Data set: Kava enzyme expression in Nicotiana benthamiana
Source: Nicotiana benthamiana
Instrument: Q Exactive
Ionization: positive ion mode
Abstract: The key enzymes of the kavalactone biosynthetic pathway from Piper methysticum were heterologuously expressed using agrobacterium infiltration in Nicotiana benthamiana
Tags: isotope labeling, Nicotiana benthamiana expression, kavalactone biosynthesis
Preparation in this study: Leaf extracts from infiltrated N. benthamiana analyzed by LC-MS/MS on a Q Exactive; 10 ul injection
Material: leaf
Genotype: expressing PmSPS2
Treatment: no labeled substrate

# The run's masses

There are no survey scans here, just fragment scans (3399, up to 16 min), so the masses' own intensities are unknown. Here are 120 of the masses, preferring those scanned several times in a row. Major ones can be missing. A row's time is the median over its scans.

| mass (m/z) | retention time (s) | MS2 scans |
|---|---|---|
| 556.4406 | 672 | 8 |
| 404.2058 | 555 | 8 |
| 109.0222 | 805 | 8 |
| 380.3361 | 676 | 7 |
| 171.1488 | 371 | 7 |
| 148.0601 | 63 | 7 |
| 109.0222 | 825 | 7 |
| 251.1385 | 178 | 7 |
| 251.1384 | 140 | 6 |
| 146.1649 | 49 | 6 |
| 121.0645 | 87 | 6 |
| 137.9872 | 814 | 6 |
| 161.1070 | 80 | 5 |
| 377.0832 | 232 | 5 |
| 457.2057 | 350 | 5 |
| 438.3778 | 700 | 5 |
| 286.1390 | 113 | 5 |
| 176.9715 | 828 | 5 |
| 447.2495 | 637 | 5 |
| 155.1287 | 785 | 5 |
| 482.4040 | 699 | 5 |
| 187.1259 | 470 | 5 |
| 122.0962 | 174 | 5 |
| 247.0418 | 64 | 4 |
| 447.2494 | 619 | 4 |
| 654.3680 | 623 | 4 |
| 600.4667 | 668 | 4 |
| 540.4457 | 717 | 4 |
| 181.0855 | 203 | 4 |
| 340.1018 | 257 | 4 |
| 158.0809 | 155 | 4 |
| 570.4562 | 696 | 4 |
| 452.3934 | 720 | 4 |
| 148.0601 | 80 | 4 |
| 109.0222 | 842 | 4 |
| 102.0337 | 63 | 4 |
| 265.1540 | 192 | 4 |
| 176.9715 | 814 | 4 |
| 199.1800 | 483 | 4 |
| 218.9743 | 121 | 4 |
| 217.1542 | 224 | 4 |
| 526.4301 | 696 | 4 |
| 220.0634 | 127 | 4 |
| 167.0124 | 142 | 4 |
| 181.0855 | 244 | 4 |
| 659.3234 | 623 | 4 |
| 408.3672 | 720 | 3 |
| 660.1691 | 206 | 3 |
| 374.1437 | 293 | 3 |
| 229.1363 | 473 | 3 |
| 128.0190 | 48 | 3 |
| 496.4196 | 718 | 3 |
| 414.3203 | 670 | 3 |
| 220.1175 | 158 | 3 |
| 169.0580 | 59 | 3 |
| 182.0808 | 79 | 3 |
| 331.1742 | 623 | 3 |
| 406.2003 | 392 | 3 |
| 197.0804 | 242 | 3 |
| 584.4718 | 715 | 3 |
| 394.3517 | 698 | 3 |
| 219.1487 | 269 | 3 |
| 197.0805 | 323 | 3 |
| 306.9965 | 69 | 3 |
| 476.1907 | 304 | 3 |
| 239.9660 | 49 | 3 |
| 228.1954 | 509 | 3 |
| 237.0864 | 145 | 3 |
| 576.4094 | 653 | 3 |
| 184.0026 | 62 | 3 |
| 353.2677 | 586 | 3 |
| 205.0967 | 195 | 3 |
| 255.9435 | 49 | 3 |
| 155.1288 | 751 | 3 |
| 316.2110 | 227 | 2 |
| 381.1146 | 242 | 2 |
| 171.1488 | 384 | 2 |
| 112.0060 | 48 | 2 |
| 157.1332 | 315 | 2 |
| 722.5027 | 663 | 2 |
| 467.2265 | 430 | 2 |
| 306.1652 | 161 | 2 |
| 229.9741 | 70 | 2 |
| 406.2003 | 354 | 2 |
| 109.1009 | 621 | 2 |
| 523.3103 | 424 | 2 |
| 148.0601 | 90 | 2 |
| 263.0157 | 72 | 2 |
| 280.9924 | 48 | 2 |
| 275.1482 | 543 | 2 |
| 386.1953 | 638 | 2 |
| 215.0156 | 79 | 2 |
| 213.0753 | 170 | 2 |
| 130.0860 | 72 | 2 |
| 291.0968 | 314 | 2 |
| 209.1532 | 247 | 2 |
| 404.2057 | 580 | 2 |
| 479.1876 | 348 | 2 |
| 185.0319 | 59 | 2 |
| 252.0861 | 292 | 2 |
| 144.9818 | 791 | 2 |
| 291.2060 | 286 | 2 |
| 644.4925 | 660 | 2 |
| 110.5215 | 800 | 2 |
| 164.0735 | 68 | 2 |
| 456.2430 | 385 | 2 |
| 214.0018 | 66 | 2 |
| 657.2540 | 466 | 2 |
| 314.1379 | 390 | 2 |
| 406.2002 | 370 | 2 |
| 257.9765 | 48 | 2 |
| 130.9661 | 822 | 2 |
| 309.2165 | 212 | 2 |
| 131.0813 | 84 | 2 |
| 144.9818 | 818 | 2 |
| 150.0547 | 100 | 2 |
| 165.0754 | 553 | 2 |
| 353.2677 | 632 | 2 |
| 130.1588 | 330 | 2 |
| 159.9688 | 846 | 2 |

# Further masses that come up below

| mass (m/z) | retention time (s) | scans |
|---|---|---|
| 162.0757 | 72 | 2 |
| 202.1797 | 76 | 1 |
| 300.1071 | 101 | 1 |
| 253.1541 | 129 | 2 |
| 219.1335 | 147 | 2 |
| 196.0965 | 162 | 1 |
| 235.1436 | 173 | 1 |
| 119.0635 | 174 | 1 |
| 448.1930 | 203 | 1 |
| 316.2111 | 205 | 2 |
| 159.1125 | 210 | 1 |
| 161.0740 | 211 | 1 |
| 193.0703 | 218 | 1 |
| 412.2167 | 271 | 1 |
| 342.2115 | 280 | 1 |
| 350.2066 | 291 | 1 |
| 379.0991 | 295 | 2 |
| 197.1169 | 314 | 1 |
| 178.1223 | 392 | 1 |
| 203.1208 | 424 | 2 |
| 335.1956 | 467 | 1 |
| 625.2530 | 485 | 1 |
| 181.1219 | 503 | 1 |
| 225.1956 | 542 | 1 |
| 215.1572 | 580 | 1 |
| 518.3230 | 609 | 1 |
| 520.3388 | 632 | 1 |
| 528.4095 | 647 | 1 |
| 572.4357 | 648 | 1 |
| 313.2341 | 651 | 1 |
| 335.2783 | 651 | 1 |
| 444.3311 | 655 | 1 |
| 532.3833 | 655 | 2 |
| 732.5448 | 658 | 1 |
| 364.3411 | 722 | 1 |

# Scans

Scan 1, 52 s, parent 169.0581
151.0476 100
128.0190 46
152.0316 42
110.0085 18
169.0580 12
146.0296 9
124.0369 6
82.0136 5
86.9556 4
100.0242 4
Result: Likely Glutamine, NC(=O)CCC(N)C(=O)O (C5H10N2O3, [M+Na]+). Likely class: Carboxylic acids and derivatives.
Peak formulas, by exact mass:
  124.0369 C4H7NNaO2+ (loss of CH3NO)
  151.0476 C5H8N2NaO2+ (loss of H2O)
  152.0316 C5H7NNaO3+ (loss of NH3)
  169.0580 C5H10N2NaO3+ (precursor)
Candidates for C5H10N2O3 [M+Na]+, with the chance of each:
  Glutamine, NC(=O)CCC(N)C(=O)O 89%
  something else 11%

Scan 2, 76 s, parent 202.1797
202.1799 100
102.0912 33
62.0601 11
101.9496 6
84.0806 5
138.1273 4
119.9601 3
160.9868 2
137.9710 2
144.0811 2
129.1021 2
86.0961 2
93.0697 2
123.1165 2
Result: Tentative: 4-Hydroxy-1-(2-hydroxyethyl)-2,2,6,6-tetramethylpiperidine (C11H23NO2, [M+H]+), CC1(C)CC(O)CC(C)(C)N1CCO, or a close isomer.
Peak formulas, by exact mass:
  62.0601 C2H8NO+
  84.0806 C5H10N+
  102.0912 C5H12NO+
  123.1165 C9H15+
  202.1799 C11H24NO2+ (precursor)

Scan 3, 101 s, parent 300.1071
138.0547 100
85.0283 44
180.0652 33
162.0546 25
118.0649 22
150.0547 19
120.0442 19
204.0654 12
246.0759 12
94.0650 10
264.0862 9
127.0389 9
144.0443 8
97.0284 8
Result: [M+H]+ of C13H17NO7. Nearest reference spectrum N-(4-carboxyphenyl)hexopyranosylamine, O=C(O)c1ccc(NC2OC(CO)C(O)C(O)C2O)cc1; the fit is partial, so an isomer is as likely. Class: Benzenoids > Benzene and substituted derivatives.
Peak formulas, by exact mass:
  85.0283 C4H5O2+
  118.0649 C8H8N+
  120.0442 C7H6NO+
  138.0547 C7H8NO2+
  144.0443 C9H6NO+
  150.0547 C8H8NO2+
  162.0546 C9H8NO2+
  180.0652 C9H10NO3+
  204.0654 C11H10NO3+
  246.0759 C13H12NO4+ (loss of 3 H2O)

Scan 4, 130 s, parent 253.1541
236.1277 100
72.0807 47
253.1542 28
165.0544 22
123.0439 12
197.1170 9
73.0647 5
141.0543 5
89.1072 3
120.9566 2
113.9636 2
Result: Likely N-(4-aminobutyl)-3-(3,4-dihydroxyphenyl)propanimidic acid, NCCCCNC(=O)CCc1ccc(O)c(O)c1 (C13H20N2O3, [M+H]+). Likely class: Phenols.
Peak formulas, by exact mass:
  72.0807 C4H10N+
  73.0647 C4H9O+
  123.0439 C7H7O2+
  141.0543 C7H9O3+
  165.0544 C9H9O3+ (loss of C4H12N2)
  197.1170 C11H17O3+ (loss of C2H4N2)
  236.1277 C13H18NO3+ (loss of NH3)
  253.1542 C13H21N2O3+ (precursor)
Candidates for C13H20N2O3 [M+H]+, with the chance of each:
  N-(4-aminobutyl)-3-(3,4-dihydroxyphenyl)propanimidic acid, NCCCCNC(=O)CCc1ccc(O)c(O)c1 76%
  something else 24%

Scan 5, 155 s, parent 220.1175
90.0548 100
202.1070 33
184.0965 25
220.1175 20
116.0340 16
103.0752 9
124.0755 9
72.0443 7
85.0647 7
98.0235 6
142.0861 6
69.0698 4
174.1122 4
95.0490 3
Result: pantothenic acid, C9H17NO5, [M+H]+, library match (level 2). SMILES CC(C)(CO)C(O)C(=O)NCCC(=O)O. Belongs to Organooxygen compounds.
Peak formulas, by exact mass:
  69.0698 C5H9+
  72.0443 C3H6NO+
  85.0647 C5H9O+
  90.0548 C3H8NO2+
  95.0490 C6H7O+
  98.0235 C4H4NO2+
  103.0752 C5H11O2+
  116.0340 C4H6NO3+
  124.0755 C7H10NO+
  142.0861 C7H12NO2+ (loss of C2H6O3)
  174.1122 C8H16NO3+ (loss of CH2O2)
  184.0965 C9H14NO3+ (loss of 2 H2O)
  202.1070 C9H16NO4+ (loss of H2O)
  220.1175 C9H18NO5+ (precursor)

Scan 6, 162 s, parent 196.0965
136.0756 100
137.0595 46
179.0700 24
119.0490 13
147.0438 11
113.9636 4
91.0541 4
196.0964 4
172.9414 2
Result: Putatively Tyrosine methyl ester (C10H13NO3, [M+H]+): COC(=O)C(N)Cc1ccc(O)cc1 Isomers are not excluded. Class: Carboxylic acids and derivatives.
Peak formulas, by exact mass:
  91.0541 C7H7+ benzyl/tropylium
  119.0490 C8H7O+ (loss of C2H7NO2)
  136.0756 C8H10NO+ tyrosine immonium
  137.0595 C8H9O2+ (loss of C2H5NO)
  147.0438 C9H7O2+
  179.0700 C10H11O3+ (loss of NH3)
  196.0964 C10H14NO3+ (precursor)

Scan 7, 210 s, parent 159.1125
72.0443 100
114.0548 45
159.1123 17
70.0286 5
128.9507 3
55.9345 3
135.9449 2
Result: Tentatively N,N-dimethylmorpholine-4-carboxamide, CN(C)C(=O)N1CCOCC1 (C7H14N2O2, [M+H]+). Likely class: Oxazinanes.
Peak formulas, by exact mass:
  70.0286 C3H4NO+ (loss of C4H11NO)
  72.0443 C3H6NO+ (loss of C4H9NO)
  114.0548 C5H8NO2+ (loss of C2H7N)
  159.1123 C7H15N2O2+ (precursor)
Candidates for C7H14N2O2 [M+H]+, with the chance of each:
  N,N-dimethylmorpholine-4-carboxamide, CN(C)C(=O)N1CCOCC1 63%
  something else 37%

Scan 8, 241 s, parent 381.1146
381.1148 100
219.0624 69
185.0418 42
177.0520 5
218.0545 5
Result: [M+Na]+ of C16H22O9; a weak lead is COc1cc(C(C)=O)cc(OC)c1OC1OC(CO)C(O)C(O)C1O or something close to it. Likely class: Organooxygen compounds.
Peak formulas, by exact mass:
  177.0520 C8H10NaO3+
  185.0418 C6H10NaO5+
  219.0624 C10H12NaO4+
  381.1148 C16H22NaO9+ (precursor)
Candidates for C16H22O9 [M+Na]+, with the chance of each:
  COc1cc(C(C)=O)cc(OC)c1OC1OC(CO)C(O)C(O)C1O 16%
  something else 84%

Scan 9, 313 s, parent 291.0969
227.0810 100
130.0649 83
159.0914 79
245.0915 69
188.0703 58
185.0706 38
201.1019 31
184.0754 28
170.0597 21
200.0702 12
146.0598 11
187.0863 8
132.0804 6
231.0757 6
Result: Tentatively Malonyltryptophan, O=C(O)CC(=O)NC(Cc1c[nH]c2ccccc12)C(=O)O (C14H14N2O5, [M+H]+).
Peak formulas, by exact mass:
  130.0649 C9H8N+
  132.0804 C9H10N+
  146.0598 C9H8NO+
  159.0914 C10H11N2+
  170.0597 C11H8NO+
  184.0754 C12H10NO+
  185.0706 C11H9N2O+
  187.0863 C11H11N2O+
  188.0703 C11H10NO2+
  200.0702 C12H10NO2+ (loss of C2H5NO3)
  201.1019 C12H13N2O+ (loss of C2H2O4)
  227.0810 C13H11N2O2+ (loss of CH2O2 + H2O)
  231.0757 C12H11N2O3+ (loss of C2H4O2)
  245.0915 C13H13N2O3+ (loss of CH2O2)
Candidates for C14H14N2O5 [M+H]+, with the chance of each:
  Malonyltryptophan, O=C(O)CC(=O)NC(Cc1c[nH]c2ccccc12)C(=O)O 68%
  something else 32%

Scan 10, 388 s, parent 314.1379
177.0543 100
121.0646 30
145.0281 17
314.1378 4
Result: Level 2: feruloyltyramine | C18H19NO4 | [M+H]+ | C(=CC(=O)NCCc1ccc(O)cc1)c1ccc(O)c(OC)c1. (Benzenoids / Phenols).
Peak formulas, by exact mass:
  121.0646 C8H9O+
  145.0281 C9H5O2+
  177.0543 C10H9O3+ feruloyl acylium
  314.1378 C18H20NO4+ (precursor)

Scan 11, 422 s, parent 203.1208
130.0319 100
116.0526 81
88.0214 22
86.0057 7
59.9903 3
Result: Likely N,N-diethylmorpholine-4-carbothioamide, CCN(CC)C(=S)N1CCOCC1 (C9H18N2OS, [M+H]+). Likely class: Oxazinanes.
Peak formulas, by exact mass:
  86.0057 C3H4NS+
  88.0214 C3H6NS+
  116.0526 C5H10NS+ (loss of C4H9NO)
  130.0319 C5H8NOS+ (loss of C4H11N)
Candidates for C9H18N2OS [M+H]+, with the chance of each:
  N,N-diethylmorpholine-4-carbothioamide, CCN(CC)C(=S)N1CCOCC1 72%
  something else 28%

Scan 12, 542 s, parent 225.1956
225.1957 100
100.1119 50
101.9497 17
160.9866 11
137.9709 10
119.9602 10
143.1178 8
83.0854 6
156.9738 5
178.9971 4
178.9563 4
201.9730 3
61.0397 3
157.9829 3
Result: Likely Dicyclohexylurea, O=C(NC1CCCCC1)NC1CCCCC1 (C13H24N2O, [M+H]+). Likely class: Organic carbonic acids and derivatives.
Peak formulas, by exact mass:
  83.0854 C6H11+
  100.1119 C6H14N+
  143.1178 C7H15N2O+ (loss of C6H10)
  225.1957 C13H25N2O+ (precursor)
Candidates for C13H24N2O [M+H]+, with the chance of each:
  Dicyclohexylurea, O=C(NC1CCCCC1)NC1CCCCC1 84%
  something else 16%

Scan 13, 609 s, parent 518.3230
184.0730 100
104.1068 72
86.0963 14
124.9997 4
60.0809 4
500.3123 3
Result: LPC 18:3, C26H48NO7P, [M+H]+; lysophosphatidylcholine by its class-specific fragments. The chain is known only by its carbons and double bonds.
Peak formulas, by exact mass:
  86.0963 C5H12N+
  104.1068 C5H14NO+
  124.9997 C2H6O4P+
  184.0730 C5H15NO4P+

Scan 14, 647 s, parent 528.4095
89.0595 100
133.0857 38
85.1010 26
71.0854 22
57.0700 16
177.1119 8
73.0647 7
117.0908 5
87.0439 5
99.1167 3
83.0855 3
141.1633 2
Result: [M+NH4]+ of C26H54O9; probably CCCCCCCCCCOCCOCCOCCOCCOCCOCCOCCOCCO or a near isomer. Likely class: Organooxygen compounds.
Peak formulas, by exact mass:
  57.0700 C4H9+
  71.0854 C5H11+
  73.0647 C4H9O+
  85.1010 C6H13+
  87.0439 C4H7O2+
  89.0595 C4H9O2+
  117.0908 C6H13O2+
  133.0857 C6H13O3+
  177.1119 C8H17O4+

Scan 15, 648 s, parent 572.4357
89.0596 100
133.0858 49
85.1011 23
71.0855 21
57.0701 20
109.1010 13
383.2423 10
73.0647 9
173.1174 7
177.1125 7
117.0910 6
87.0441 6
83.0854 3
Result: [M+NH4]+ of C28H58O10; a weak lead is CCCCCCCCCCOCCOCCOCCOCCOCCOCCOCCOCCOCCO or something close to it.
Peak formulas, by exact mass:
  57.0701 C4H9+
  71.0855 C5H11+
  73.0647 C4H9O+
  85.1011 C6H13+
  87.0441 C4H7O2+
  89.0596 C4H9O2+
  109.1010 C8H13+
  117.0910 C6H13O2+
  133.0858 C6H13O3+
  173.1174 C9H17O3+
  177.1125 C8H17O4+

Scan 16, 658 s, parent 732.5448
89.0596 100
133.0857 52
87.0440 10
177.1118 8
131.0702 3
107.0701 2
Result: [M+NH4]+ of C36H74O13; a weak lead is CCCCCCCCCCCCOCCOCCOCCOCCOCCOCCOCCOCCOCCOCCOCCOCCO or something close to it.
Peak formulas, by exact mass:
  87.0440 C4H7O2+
  89.0596 C4H9O2+
  133.0857 C6H13O3+
  177.1118 C8H17O4+

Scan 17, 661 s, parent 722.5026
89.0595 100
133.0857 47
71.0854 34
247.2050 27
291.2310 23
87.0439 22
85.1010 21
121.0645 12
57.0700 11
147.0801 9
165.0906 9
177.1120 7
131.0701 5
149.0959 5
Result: [M+NH4]+ of C37H68O12; a weak lead is CCCCCCCCCc1ccc(OCCOCCOCCOCCOCCOCCOCCOCCOCCOCCOCCO)cc1 or something close to it. Likely class: Phenol ethers.
Peak formulas, by exact mass:
  57.0700 C4H9+
  71.0854 C5H11+
  85.1010 C6H13+
  87.0439 C4H7O2+
  89.0595 C4H9O2+
  121.0645 C8H9O+
  131.0701 C6H11O3+
  133.0857 C6H13O3+
  147.0801 C10H11O+
  149.0959 C10H13O+
  165.0906 C10H13O2+
  177.1120 C8H17O4+
  247.2050 C17H27O+
  291.2310 C19H31O2+
Candidates for C37H68O12 [M+NH4]+, with the chance of each:
  CCCCCCCCCc1ccc(OCCOCCOCCOCCOCCOCCOCCOCCOCCOCCOCCO)cc1 37%
  CCCCCCC(C)(C)c1ccc(OCCOCCOCCOCCOCCOCCOCCOCCOCCOCCOCCO)cc1 11%
  CCC(C)CCC(CC)c1ccc(OCCOCCOCCOCCOCCOCCOCCOCCOCCOCCOCCO)cc1 6%
  something else 46%

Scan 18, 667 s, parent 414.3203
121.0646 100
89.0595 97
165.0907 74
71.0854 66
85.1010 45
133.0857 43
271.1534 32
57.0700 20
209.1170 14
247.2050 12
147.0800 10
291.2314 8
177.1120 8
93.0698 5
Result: [M+NH4]+ of C23H40O5; a weak lead is nonoxynol 4, CCCCCCCCCc1ccc(OCCOCCOCCOCCO)cc1 or something close to it.
Peak formulas, by exact mass:
  57.0700 C4H9+
  71.0854 C5H11+
  85.1010 C6H13+
  93.0698 C7H9+
  121.0646 C8H9O+
  147.0800 C10H11O+
  165.0907 C10H13O2+
  209.1170 C12H17O3+
  271.1534 C14H23O5+

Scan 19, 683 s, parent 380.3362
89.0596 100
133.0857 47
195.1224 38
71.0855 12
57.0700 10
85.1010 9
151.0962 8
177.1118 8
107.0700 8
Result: [M+NH4]+ of C20H42O5; probably 3,6,9,12-Tetraoxatetracosan-1-ol, CCCCCCCCCCCCOCCOCCOCCOCCO or a near isomer.
Peak formulas, by exact mass:
  57.0700 C4H9+
  71.0855 C5H11+
  85.1010 C6H13+
  107.0700 C4H11O3+
  151.0962 C6H15O4+
  195.1224 C8H19O5+

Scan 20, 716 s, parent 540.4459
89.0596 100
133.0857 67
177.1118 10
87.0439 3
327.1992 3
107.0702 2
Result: [M+NH4]+ of C28H58O8; a weak lead is CCCCCCCCCCCCCCOCCOCCOCCOCCOCCOCCOCCO or something close to it. Likely class: Organooxygen compounds.

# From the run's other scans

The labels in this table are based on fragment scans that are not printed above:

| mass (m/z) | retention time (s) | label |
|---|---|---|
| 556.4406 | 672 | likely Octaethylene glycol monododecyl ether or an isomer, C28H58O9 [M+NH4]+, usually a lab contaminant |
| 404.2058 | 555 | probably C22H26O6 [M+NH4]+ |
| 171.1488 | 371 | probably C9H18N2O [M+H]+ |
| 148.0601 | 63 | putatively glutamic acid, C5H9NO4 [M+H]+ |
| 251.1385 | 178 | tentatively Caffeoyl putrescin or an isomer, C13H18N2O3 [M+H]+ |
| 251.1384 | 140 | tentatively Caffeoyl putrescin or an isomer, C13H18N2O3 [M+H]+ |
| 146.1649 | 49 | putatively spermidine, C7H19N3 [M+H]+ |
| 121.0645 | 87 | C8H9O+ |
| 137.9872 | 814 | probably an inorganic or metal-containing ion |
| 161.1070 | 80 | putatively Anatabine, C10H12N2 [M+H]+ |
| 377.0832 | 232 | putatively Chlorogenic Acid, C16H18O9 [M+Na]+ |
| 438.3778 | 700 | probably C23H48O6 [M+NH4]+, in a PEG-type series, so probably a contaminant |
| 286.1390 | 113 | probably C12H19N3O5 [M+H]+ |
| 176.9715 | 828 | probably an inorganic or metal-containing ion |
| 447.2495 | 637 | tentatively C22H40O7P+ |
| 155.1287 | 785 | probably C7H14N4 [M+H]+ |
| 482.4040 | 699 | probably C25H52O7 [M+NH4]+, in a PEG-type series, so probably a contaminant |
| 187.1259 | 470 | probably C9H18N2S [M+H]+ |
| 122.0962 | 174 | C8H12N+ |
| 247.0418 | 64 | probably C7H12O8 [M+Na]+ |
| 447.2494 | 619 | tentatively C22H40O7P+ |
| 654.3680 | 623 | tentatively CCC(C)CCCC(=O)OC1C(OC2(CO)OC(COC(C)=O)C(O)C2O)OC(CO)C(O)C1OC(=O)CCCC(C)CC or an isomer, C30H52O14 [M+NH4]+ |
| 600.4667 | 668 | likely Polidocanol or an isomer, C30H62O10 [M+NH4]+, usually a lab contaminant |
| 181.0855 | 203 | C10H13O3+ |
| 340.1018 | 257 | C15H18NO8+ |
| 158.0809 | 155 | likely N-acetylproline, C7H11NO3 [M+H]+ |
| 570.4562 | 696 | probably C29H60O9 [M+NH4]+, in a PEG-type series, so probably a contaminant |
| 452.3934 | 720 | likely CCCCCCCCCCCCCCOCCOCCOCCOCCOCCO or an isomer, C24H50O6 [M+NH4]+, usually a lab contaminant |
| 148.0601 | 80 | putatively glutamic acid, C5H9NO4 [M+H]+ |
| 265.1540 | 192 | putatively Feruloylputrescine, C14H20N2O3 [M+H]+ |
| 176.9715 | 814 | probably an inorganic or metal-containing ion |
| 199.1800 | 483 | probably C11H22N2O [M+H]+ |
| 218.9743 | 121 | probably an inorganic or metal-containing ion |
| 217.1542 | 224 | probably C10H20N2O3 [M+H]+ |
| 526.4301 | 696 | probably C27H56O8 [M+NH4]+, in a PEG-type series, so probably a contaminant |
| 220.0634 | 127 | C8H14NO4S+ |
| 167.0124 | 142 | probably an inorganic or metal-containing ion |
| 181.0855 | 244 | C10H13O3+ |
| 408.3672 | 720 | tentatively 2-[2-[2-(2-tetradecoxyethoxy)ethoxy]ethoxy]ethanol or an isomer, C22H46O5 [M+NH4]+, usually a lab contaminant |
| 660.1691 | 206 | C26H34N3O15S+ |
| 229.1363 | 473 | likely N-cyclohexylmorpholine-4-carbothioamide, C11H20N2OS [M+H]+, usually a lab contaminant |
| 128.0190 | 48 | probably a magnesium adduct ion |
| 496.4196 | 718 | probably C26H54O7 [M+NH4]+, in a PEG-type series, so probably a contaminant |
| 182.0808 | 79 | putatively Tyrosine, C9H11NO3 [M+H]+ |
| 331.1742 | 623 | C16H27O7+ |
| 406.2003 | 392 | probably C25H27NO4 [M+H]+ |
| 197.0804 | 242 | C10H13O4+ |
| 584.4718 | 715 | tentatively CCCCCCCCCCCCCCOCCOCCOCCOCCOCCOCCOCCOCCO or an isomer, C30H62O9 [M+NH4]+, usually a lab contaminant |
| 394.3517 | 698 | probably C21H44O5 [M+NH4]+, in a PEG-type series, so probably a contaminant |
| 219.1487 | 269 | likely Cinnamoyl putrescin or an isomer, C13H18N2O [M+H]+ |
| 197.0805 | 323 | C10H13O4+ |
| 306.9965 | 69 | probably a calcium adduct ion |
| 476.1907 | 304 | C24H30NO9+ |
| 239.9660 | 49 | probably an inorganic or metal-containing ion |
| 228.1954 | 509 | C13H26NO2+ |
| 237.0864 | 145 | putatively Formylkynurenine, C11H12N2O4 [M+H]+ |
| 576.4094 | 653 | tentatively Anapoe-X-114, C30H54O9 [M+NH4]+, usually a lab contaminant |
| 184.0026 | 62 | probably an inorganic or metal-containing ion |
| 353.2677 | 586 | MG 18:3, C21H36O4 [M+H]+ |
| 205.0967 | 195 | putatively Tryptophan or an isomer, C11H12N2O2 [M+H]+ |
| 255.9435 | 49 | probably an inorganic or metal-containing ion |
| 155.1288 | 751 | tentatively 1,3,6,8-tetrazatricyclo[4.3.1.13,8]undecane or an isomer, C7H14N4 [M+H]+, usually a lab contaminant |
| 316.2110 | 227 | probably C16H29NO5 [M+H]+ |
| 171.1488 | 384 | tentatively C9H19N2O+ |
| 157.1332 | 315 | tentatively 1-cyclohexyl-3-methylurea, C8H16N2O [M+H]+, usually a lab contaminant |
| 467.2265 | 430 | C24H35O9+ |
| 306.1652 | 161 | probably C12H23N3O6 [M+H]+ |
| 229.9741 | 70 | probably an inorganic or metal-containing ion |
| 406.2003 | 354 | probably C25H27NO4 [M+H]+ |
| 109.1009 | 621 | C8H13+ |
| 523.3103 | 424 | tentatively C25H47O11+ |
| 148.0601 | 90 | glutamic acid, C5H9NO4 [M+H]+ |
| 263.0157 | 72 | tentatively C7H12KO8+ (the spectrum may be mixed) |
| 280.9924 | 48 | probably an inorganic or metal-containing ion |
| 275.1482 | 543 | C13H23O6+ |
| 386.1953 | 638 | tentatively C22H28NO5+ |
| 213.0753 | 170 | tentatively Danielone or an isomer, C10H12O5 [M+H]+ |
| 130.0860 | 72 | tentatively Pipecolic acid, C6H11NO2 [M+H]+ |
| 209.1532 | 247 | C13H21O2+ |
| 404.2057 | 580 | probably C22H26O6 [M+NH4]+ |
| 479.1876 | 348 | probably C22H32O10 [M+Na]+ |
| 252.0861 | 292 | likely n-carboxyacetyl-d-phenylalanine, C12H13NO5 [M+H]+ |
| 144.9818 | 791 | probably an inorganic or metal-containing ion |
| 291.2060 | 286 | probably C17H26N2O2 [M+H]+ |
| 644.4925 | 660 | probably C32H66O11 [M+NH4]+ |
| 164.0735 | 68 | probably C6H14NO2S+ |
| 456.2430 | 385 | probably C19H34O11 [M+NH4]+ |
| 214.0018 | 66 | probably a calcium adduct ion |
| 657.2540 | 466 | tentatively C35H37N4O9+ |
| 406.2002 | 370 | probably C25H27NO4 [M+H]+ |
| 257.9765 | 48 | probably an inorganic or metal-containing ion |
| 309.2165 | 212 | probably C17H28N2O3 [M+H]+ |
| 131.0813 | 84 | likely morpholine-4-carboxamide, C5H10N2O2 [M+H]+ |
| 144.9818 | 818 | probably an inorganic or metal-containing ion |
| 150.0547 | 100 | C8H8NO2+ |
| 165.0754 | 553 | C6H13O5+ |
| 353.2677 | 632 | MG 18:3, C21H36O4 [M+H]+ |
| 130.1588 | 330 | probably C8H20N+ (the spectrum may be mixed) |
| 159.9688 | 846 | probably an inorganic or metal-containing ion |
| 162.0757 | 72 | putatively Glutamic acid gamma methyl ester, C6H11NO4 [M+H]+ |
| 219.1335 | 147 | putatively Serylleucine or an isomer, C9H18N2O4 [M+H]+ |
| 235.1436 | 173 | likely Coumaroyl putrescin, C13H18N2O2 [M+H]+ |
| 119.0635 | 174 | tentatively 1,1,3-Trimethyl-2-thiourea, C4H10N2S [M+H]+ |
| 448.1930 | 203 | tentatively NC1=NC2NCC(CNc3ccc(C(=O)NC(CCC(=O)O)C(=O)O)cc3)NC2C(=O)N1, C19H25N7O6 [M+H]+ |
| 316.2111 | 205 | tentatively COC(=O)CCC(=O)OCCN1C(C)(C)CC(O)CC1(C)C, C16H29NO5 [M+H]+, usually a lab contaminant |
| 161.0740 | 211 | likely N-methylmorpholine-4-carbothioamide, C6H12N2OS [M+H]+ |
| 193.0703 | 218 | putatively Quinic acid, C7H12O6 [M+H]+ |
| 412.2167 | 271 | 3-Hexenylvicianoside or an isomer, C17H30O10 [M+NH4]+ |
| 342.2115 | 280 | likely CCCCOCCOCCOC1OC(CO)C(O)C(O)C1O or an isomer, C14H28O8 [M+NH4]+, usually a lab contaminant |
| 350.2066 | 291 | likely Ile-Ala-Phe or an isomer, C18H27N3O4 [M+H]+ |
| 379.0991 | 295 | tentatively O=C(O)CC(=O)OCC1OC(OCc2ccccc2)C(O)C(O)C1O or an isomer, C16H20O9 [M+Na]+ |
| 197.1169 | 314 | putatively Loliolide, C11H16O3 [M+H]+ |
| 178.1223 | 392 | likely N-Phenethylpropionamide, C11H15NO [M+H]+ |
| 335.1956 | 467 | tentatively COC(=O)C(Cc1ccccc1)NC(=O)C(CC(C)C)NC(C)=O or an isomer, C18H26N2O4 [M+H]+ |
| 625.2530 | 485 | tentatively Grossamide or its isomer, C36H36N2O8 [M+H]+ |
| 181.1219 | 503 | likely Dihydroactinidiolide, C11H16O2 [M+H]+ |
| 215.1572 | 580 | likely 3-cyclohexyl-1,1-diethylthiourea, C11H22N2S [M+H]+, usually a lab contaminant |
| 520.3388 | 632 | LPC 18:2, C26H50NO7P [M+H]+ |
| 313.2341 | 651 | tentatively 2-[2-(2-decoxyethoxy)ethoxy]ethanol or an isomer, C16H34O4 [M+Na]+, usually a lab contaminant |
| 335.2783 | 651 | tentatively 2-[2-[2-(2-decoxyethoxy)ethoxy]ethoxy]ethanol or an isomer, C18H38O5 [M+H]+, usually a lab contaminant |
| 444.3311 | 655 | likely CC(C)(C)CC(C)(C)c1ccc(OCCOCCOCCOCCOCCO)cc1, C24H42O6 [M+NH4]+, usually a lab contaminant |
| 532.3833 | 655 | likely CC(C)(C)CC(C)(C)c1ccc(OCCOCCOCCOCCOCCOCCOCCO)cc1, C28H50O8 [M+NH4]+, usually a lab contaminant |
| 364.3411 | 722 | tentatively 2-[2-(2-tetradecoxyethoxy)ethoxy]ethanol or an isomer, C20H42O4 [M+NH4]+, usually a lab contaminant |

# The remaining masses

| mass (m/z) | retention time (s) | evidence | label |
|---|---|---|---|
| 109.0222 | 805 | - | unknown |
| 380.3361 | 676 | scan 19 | likely 3,6,9,12-Tetraoxatetracosan-1-ol or an isomer, C20H42O5 [M+NH4]+, usually a lab contaminant |
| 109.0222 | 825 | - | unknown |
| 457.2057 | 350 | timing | probably [M+H]+ of the molecule that gives 479.1876 (C22H32O10) |
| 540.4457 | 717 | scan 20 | tentatively CCCCCCCCCCCCCCOCCOCCOCCOCCOCCOCCOCCO or an isomer, C28H58O8 [M+NH4]+, usually a lab contaminant |
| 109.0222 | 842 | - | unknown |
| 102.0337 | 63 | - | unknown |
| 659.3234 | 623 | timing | probably [M+Na]+ of the molecule that gives 654.3680 (C30H52O14) |
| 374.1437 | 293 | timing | probably [M+NH4]+ of the molecule that gives 379.0991 (tentatively O=C(O)CC(=O)OCC1OC(OCc2ccccc2)C(O)C(O)C1O or an isomer) |
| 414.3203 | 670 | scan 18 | tentatively nonoxynol 4 or an isomer, C23H40O5 [M+NH4]+, usually a lab contaminant |
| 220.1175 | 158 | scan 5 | putatively pantothenic acid, C9H17NO5 [M+H]+ |
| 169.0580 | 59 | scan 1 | likely Glutamine, C5H10N2O3 [M+Na]+ |
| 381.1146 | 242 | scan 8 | tentatively COc1cc(C(C)=O)cc(OC)c1OC1OC(CO)C(O)C(O)C1O or an isomer, C16H22O9 [M+Na]+ |
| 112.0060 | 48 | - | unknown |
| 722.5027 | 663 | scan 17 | tentatively CCCCCCCCCc1ccc(OCCOCCOCCOCCOCCOCCOCCOCCOCCOCCOCCO)cc1 or an isomer, C37H68O12 [M+NH4]+, usually a lab contaminant |
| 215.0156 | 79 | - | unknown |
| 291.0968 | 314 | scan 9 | tentatively Malonyltryptophan, C14H14N2O5 [M+H]+ |
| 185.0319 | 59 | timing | probably [M+K]+ of the molecule that gives 169.0580 (likely Glutamine) |
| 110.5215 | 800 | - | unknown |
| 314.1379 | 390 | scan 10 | putatively feruloyltyramine, C18H19NO4 [M+H]+ |
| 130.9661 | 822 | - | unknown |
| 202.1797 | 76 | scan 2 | tentatively 4-Hydroxy-1-(2-hydroxyethyl)-2,2,6,6-tetramethylpiperidine or an isomer, C11H23NO2 [M+H]+, usually a lab contaminant |
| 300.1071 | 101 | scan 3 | tentatively N-(4-carboxyphenyl)hexopyranosylamine or an isomer, C13H17NO7 [M+H]+ |
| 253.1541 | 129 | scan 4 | likely N-(4-aminobutyl)-3-(3,4-dihydroxyphenyl)propanimidic acid, C13H20N2O3 [M+H]+ |
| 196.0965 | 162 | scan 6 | putatively Tyrosine methyl ester, C10H13NO3 [M+H]+ |
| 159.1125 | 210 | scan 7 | tentatively N,N-dimethylmorpholine-4-carboxamide, C7H14N2O2 [M+H]+ |
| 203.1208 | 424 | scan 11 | likely N,N-diethylmorpholine-4-carbothioamide, C9H18N2OS [M+H]+, usually a lab contaminant |
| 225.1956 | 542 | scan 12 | likely Dicyclohexylurea, C13H24N2O [M+H]+, usually a lab contaminant |
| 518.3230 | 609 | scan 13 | LPC 18:3, C26H48NO7P [M+H]+ |
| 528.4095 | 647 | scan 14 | likely CCCCCCCCCCOCCOCCOCCOCCOCCOCCOCCOCCO or an isomer, C26H54O9 [M+NH4]+, usually a lab contaminant |
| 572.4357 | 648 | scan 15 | tentatively CCCCCCCCCCOCCOCCOCCOCCOCCOCCOCCOCCOCCO or an isomer, C28H58O10 [M+NH4]+, usually a lab contaminant |
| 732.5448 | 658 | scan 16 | tentatively CCCCCCCCCCCCOCCOCCOCCOCCOCCOCCOCCOCCOCCOCCOCCOCCO or an isomer, C36H74O13 [M+NH4]+, usually a lab contaminant |

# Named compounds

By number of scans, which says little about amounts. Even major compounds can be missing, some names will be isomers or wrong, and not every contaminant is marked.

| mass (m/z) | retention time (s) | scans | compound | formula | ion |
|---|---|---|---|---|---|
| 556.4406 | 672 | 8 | likely Octaethylene glycol monododecyl ether or an isomer, usually a lab contaminant | C28H58O9 | [M+NH4]+ |
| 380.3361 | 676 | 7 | likely 3,6,9,12-Tetraoxatetracosan-1-ol or an isomer, usually a lab contaminant | C20H42O5 | [M+NH4]+ |
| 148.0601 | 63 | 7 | putatively glutamic acid | C5H9NO4 | [M+H]+ |
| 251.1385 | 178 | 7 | tentatively Caffeoyl putrescin or an isomer | C13H18N2O3 | [M+H]+ |
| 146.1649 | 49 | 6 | putatively spermidine | C7H19N3 | [M+H]+ |
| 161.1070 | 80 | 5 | putatively Anatabine | C10H12N2 | [M+H]+ |
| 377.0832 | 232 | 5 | putatively Chlorogenic Acid | C16H18O9 | [M+Na]+ |
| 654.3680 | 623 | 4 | tentatively CCC(C)CCCC(=O)OC1C(OC2(CO)OC(COC(C)=O)C(O)C2O)OC(CO)C(O)C1OC(=O)CCCC(C)CC or an isomer | C30H52O14 | [M+NH4]+ |
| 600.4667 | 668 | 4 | likely Polidocanol or an isomer, usually a lab contaminant | C30H62O10 | [M+NH4]+ |
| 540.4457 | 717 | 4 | tentatively CCCCCCCCCCCCCCOCCOCCOCCOCCOCCOCCOCCO or an isomer, usually a lab contaminant | C28H58O8 | [M+NH4]+ |
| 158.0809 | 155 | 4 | likely N-acetylproline | C7H11NO3 | [M+H]+ |
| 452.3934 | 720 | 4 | likely CCCCCCCCCCCCCCOCCOCCOCCOCCOCCO or an isomer, usually a lab contaminant | C24H50O6 | [M+NH4]+ |
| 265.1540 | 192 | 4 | putatively Feruloylputrescine | C14H20N2O3 | [M+H]+ |
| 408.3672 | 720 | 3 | tentatively 2-[2-[2-(2-tetradecoxyethoxy)ethoxy]ethoxy]ethanol or an isomer, usually a lab contaminant | C22H46O5 | [M+NH4]+ |
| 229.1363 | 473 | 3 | likely N-cyclohexylmorpholine-4-carbothioamide, usually a lab contaminant | C11H20N2OS | [M+H]+ |
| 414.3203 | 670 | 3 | tentatively nonoxynol 4 or an isomer, usually a lab contaminant | C23H40O5 | [M+NH4]+ |
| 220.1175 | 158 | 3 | putatively pantothenic acid | C9H17NO5 | [M+H]+ |
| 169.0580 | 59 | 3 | likely Glutamine | C5H10N2O3 | [M+Na]+ |
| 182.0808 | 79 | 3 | putatively Tyrosine | C9H11NO3 | [M+H]+ |
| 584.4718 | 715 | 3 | tentatively CCCCCCCCCCCCCCOCCOCCOCCOCCOCCOCCOCCOCCO or an isomer, usually a lab contaminant | C30H62O9 | [M+NH4]+ |
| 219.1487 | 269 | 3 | likely Cinnamoyl putrescin or an isomer | C13H18N2O | [M+H]+ |
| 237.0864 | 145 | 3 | putatively Formylkynurenine | C11H12N2O4 | [M+H]+ |
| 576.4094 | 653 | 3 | tentatively Anapoe-X-114, usually a lab contaminant | C30H54O9 | [M+NH4]+ |
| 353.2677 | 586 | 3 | MG 18:3 | C21H36O4 | [M+H]+ |
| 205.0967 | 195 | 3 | putatively Tryptophan or an isomer | C11H12N2O2 | [M+H]+ |
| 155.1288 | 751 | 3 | tentatively 1,3,6,8-tetrazatricyclo[4.3.1.13,8]undecane or an isomer, usually a lab contaminant | C7H14N4 | [M+H]+ |
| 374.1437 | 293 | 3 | tentatively O=C(O)CC(=O)OCC1OC(OCc2ccccc2)C(O)C(O)C1O or an isomer | C16H20O9 | probably [M+NH4]+ |
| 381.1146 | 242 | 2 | tentatively COc1cc(C(C)=O)cc(OC)c1OC1OC(CO)C(O)C(O)C1O or an isomer | C16H22O9 | [M+Na]+ |
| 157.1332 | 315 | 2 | tentatively 1-cyclohexyl-3-methylurea, usually a lab contaminant | C8H16N2O | [M+H]+ |
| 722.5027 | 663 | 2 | tentatively CCCCCCCCCc1ccc(OCCOCCOCCOCCOCCOCCOCCOCCOCCOCCOCCO)cc1 or an isomer, usually a lab contaminant | C37H68O12 | [M+NH4]+ |
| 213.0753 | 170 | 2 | tentatively Danielone or an isomer | C10H12O5 | [M+H]+ |
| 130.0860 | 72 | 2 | tentatively Pipecolic acid | C6H11NO2 | [M+H]+ |
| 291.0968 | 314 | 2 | tentatively Malonyltryptophan | C14H14N2O5 | [M+H]+ |
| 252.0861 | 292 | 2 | likely n-carboxyacetyl-d-phenylalanine | C12H13NO5 | [M+H]+ |
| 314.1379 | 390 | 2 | putatively feruloyltyramine | C18H19NO4 | [M+H]+ |
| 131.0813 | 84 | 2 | likely morpholine-4-carboxamide | C5H10N2O2 | [M+H]+ |
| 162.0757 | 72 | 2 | putatively Glutamic acid gamma methyl ester | C6H11NO4 | [M+H]+ |
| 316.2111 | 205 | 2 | tentatively COC(=O)CCC(=O)OCCN1C(C)(C)CC(O)CC1(C)C, usually a lab contaminant | C16H29NO5 | [M+H]+ |
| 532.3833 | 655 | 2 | likely CC(C)(C)CC(C)(C)c1ccc(OCCOCCOCCOCCOCCOCCOCCO)cc1, usually a lab contaminant | C28H50O8 | [M+NH4]+ |
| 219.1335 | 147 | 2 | putatively Serylleucine or an isomer | C9H18N2O4 | [M+H]+ |
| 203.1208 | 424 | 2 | likely N,N-diethylmorpholine-4-carbothioamide, usually a lab contaminant | C9H18N2OS | [M+H]+ |
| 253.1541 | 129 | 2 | likely N-(4-aminobutyl)-3-(3,4-dihydroxyphenyl)propanimidic acid | C13H20N2O3 | [M+H]+ |
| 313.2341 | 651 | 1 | tentatively 2-[2-(2-decoxyethoxy)ethoxy]ethanol or an isomer, usually a lab contaminant | C16H34O4 | [M+Na]+ |
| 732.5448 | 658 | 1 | tentatively CCCCCCCCCCCCOCCOCCOCCOCCOCCOCCOCCOCCOCCOCCOCCOCCO or an isomer, usually a lab contaminant | C36H74O13 | [M+NH4]+ |
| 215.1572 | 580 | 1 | likely 3-cyclohexyl-1,1-diethylthiourea, usually a lab contaminant | C11H22N2S | [M+H]+ |
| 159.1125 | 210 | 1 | tentatively N,N-dimethylmorpholine-4-carboxamide | C7H14N2O2 | [M+H]+ |
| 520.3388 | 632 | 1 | LPC 18:2 | C26H50NO7P | [M+H]+ |
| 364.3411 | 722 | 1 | tentatively 2-[2-(2-tetradecoxyethoxy)ethoxy]ethanol or an isomer, usually a lab contaminant | C20H42O4 | [M+NH4]+ |
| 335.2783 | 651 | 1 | tentatively 2-[2-[2-(2-decoxyethoxy)ethoxy]ethoxy]ethanol or an isomer, usually a lab contaminant | C18H38O5 | [M+H]+ |
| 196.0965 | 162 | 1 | putatively Tyrosine methyl ester | C10H13NO3 | [M+H]+ |
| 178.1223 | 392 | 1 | likely N-Phenethylpropionamide | C11H15NO | [M+H]+ |
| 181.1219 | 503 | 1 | likely Dihydroactinidiolide | C11H16O2 | [M+H]+ |
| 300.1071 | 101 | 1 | tentatively N-(4-carboxyphenyl)hexopyranosylamine or an isomer | C13H17NO7 | [M+H]+ |
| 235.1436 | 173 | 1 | likely Coumaroyl putrescin | C13H18N2O2 | [M+H]+ |
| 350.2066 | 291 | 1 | likely Ile-Ala-Phe or an isomer | C18H27N3O4 | [M+H]+ |
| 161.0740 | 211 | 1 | likely N-methylmorpholine-4-carbothioamide | C6H12N2OS | [M+H]+ |
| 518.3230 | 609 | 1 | LPC 18:3 | C26H48NO7P | [M+H]+ |
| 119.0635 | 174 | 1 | tentatively 1,1,3-Trimethyl-2-thiourea | C4H10N2S | [M+H]+ |
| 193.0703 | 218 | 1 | putatively Quinic acid | C7H12O6 | [M+H]+ |
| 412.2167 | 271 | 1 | 3-Hexenylvicianoside or an isomer | C17H30O10 | [M+NH4]+ |
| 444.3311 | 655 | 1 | likely CC(C)(C)CC(C)(C)c1ccc(OCCOCCOCCOCCOCCO)cc1, usually a lab contaminant | C24H42O6 | [M+NH4]+ |
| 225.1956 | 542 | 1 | likely Dicyclohexylurea, usually a lab contaminant | C13H24N2O | [M+H]+ |
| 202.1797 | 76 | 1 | tentatively 4-Hydroxy-1-(2-hydroxyethyl)-2,2,6,6-tetramethylpiperidine or an isomer, usually a lab contaminant | C11H23NO2 | [M+H]+ |
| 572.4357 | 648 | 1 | tentatively CCCCCCCCCCOCCOCCOCCOCCOCCOCCOCCOCCOCCO or an isomer, usually a lab contaminant | C28H58O10 | [M+NH4]+ |
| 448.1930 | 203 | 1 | tentatively NC1=NC2NCC(CNc3ccc(C(=O)NC(CCC(=O)O)C(=O)O)cc3)NC2C(=O)N1 | C19H25N7O6 | [M+H]+ |
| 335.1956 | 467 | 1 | tentatively COC(=O)C(Cc1ccccc1)NC(=O)C(CC(C)C)NC(C)=O or an isomer | C18H26N2O4 | [M+H]+ |
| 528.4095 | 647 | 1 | likely CCCCCCCCCCOCCOCCOCCOCCOCCOCCOCCOCCO or an isomer, usually a lab contaminant | C26H54O9 | [M+NH4]+ |
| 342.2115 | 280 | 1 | likely CCCCOCCOCCOC1OC(CO)C(O)C(O)C1O or an isomer, usually a lab contaminant | C14H28O8 | [M+NH4]+ |
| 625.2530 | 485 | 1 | tentatively Grossamide or its isomer | C36H36N2O8 | [M+H]+ |
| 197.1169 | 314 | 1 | putatively Loliolide | C11H16O3 | [M+H]+ |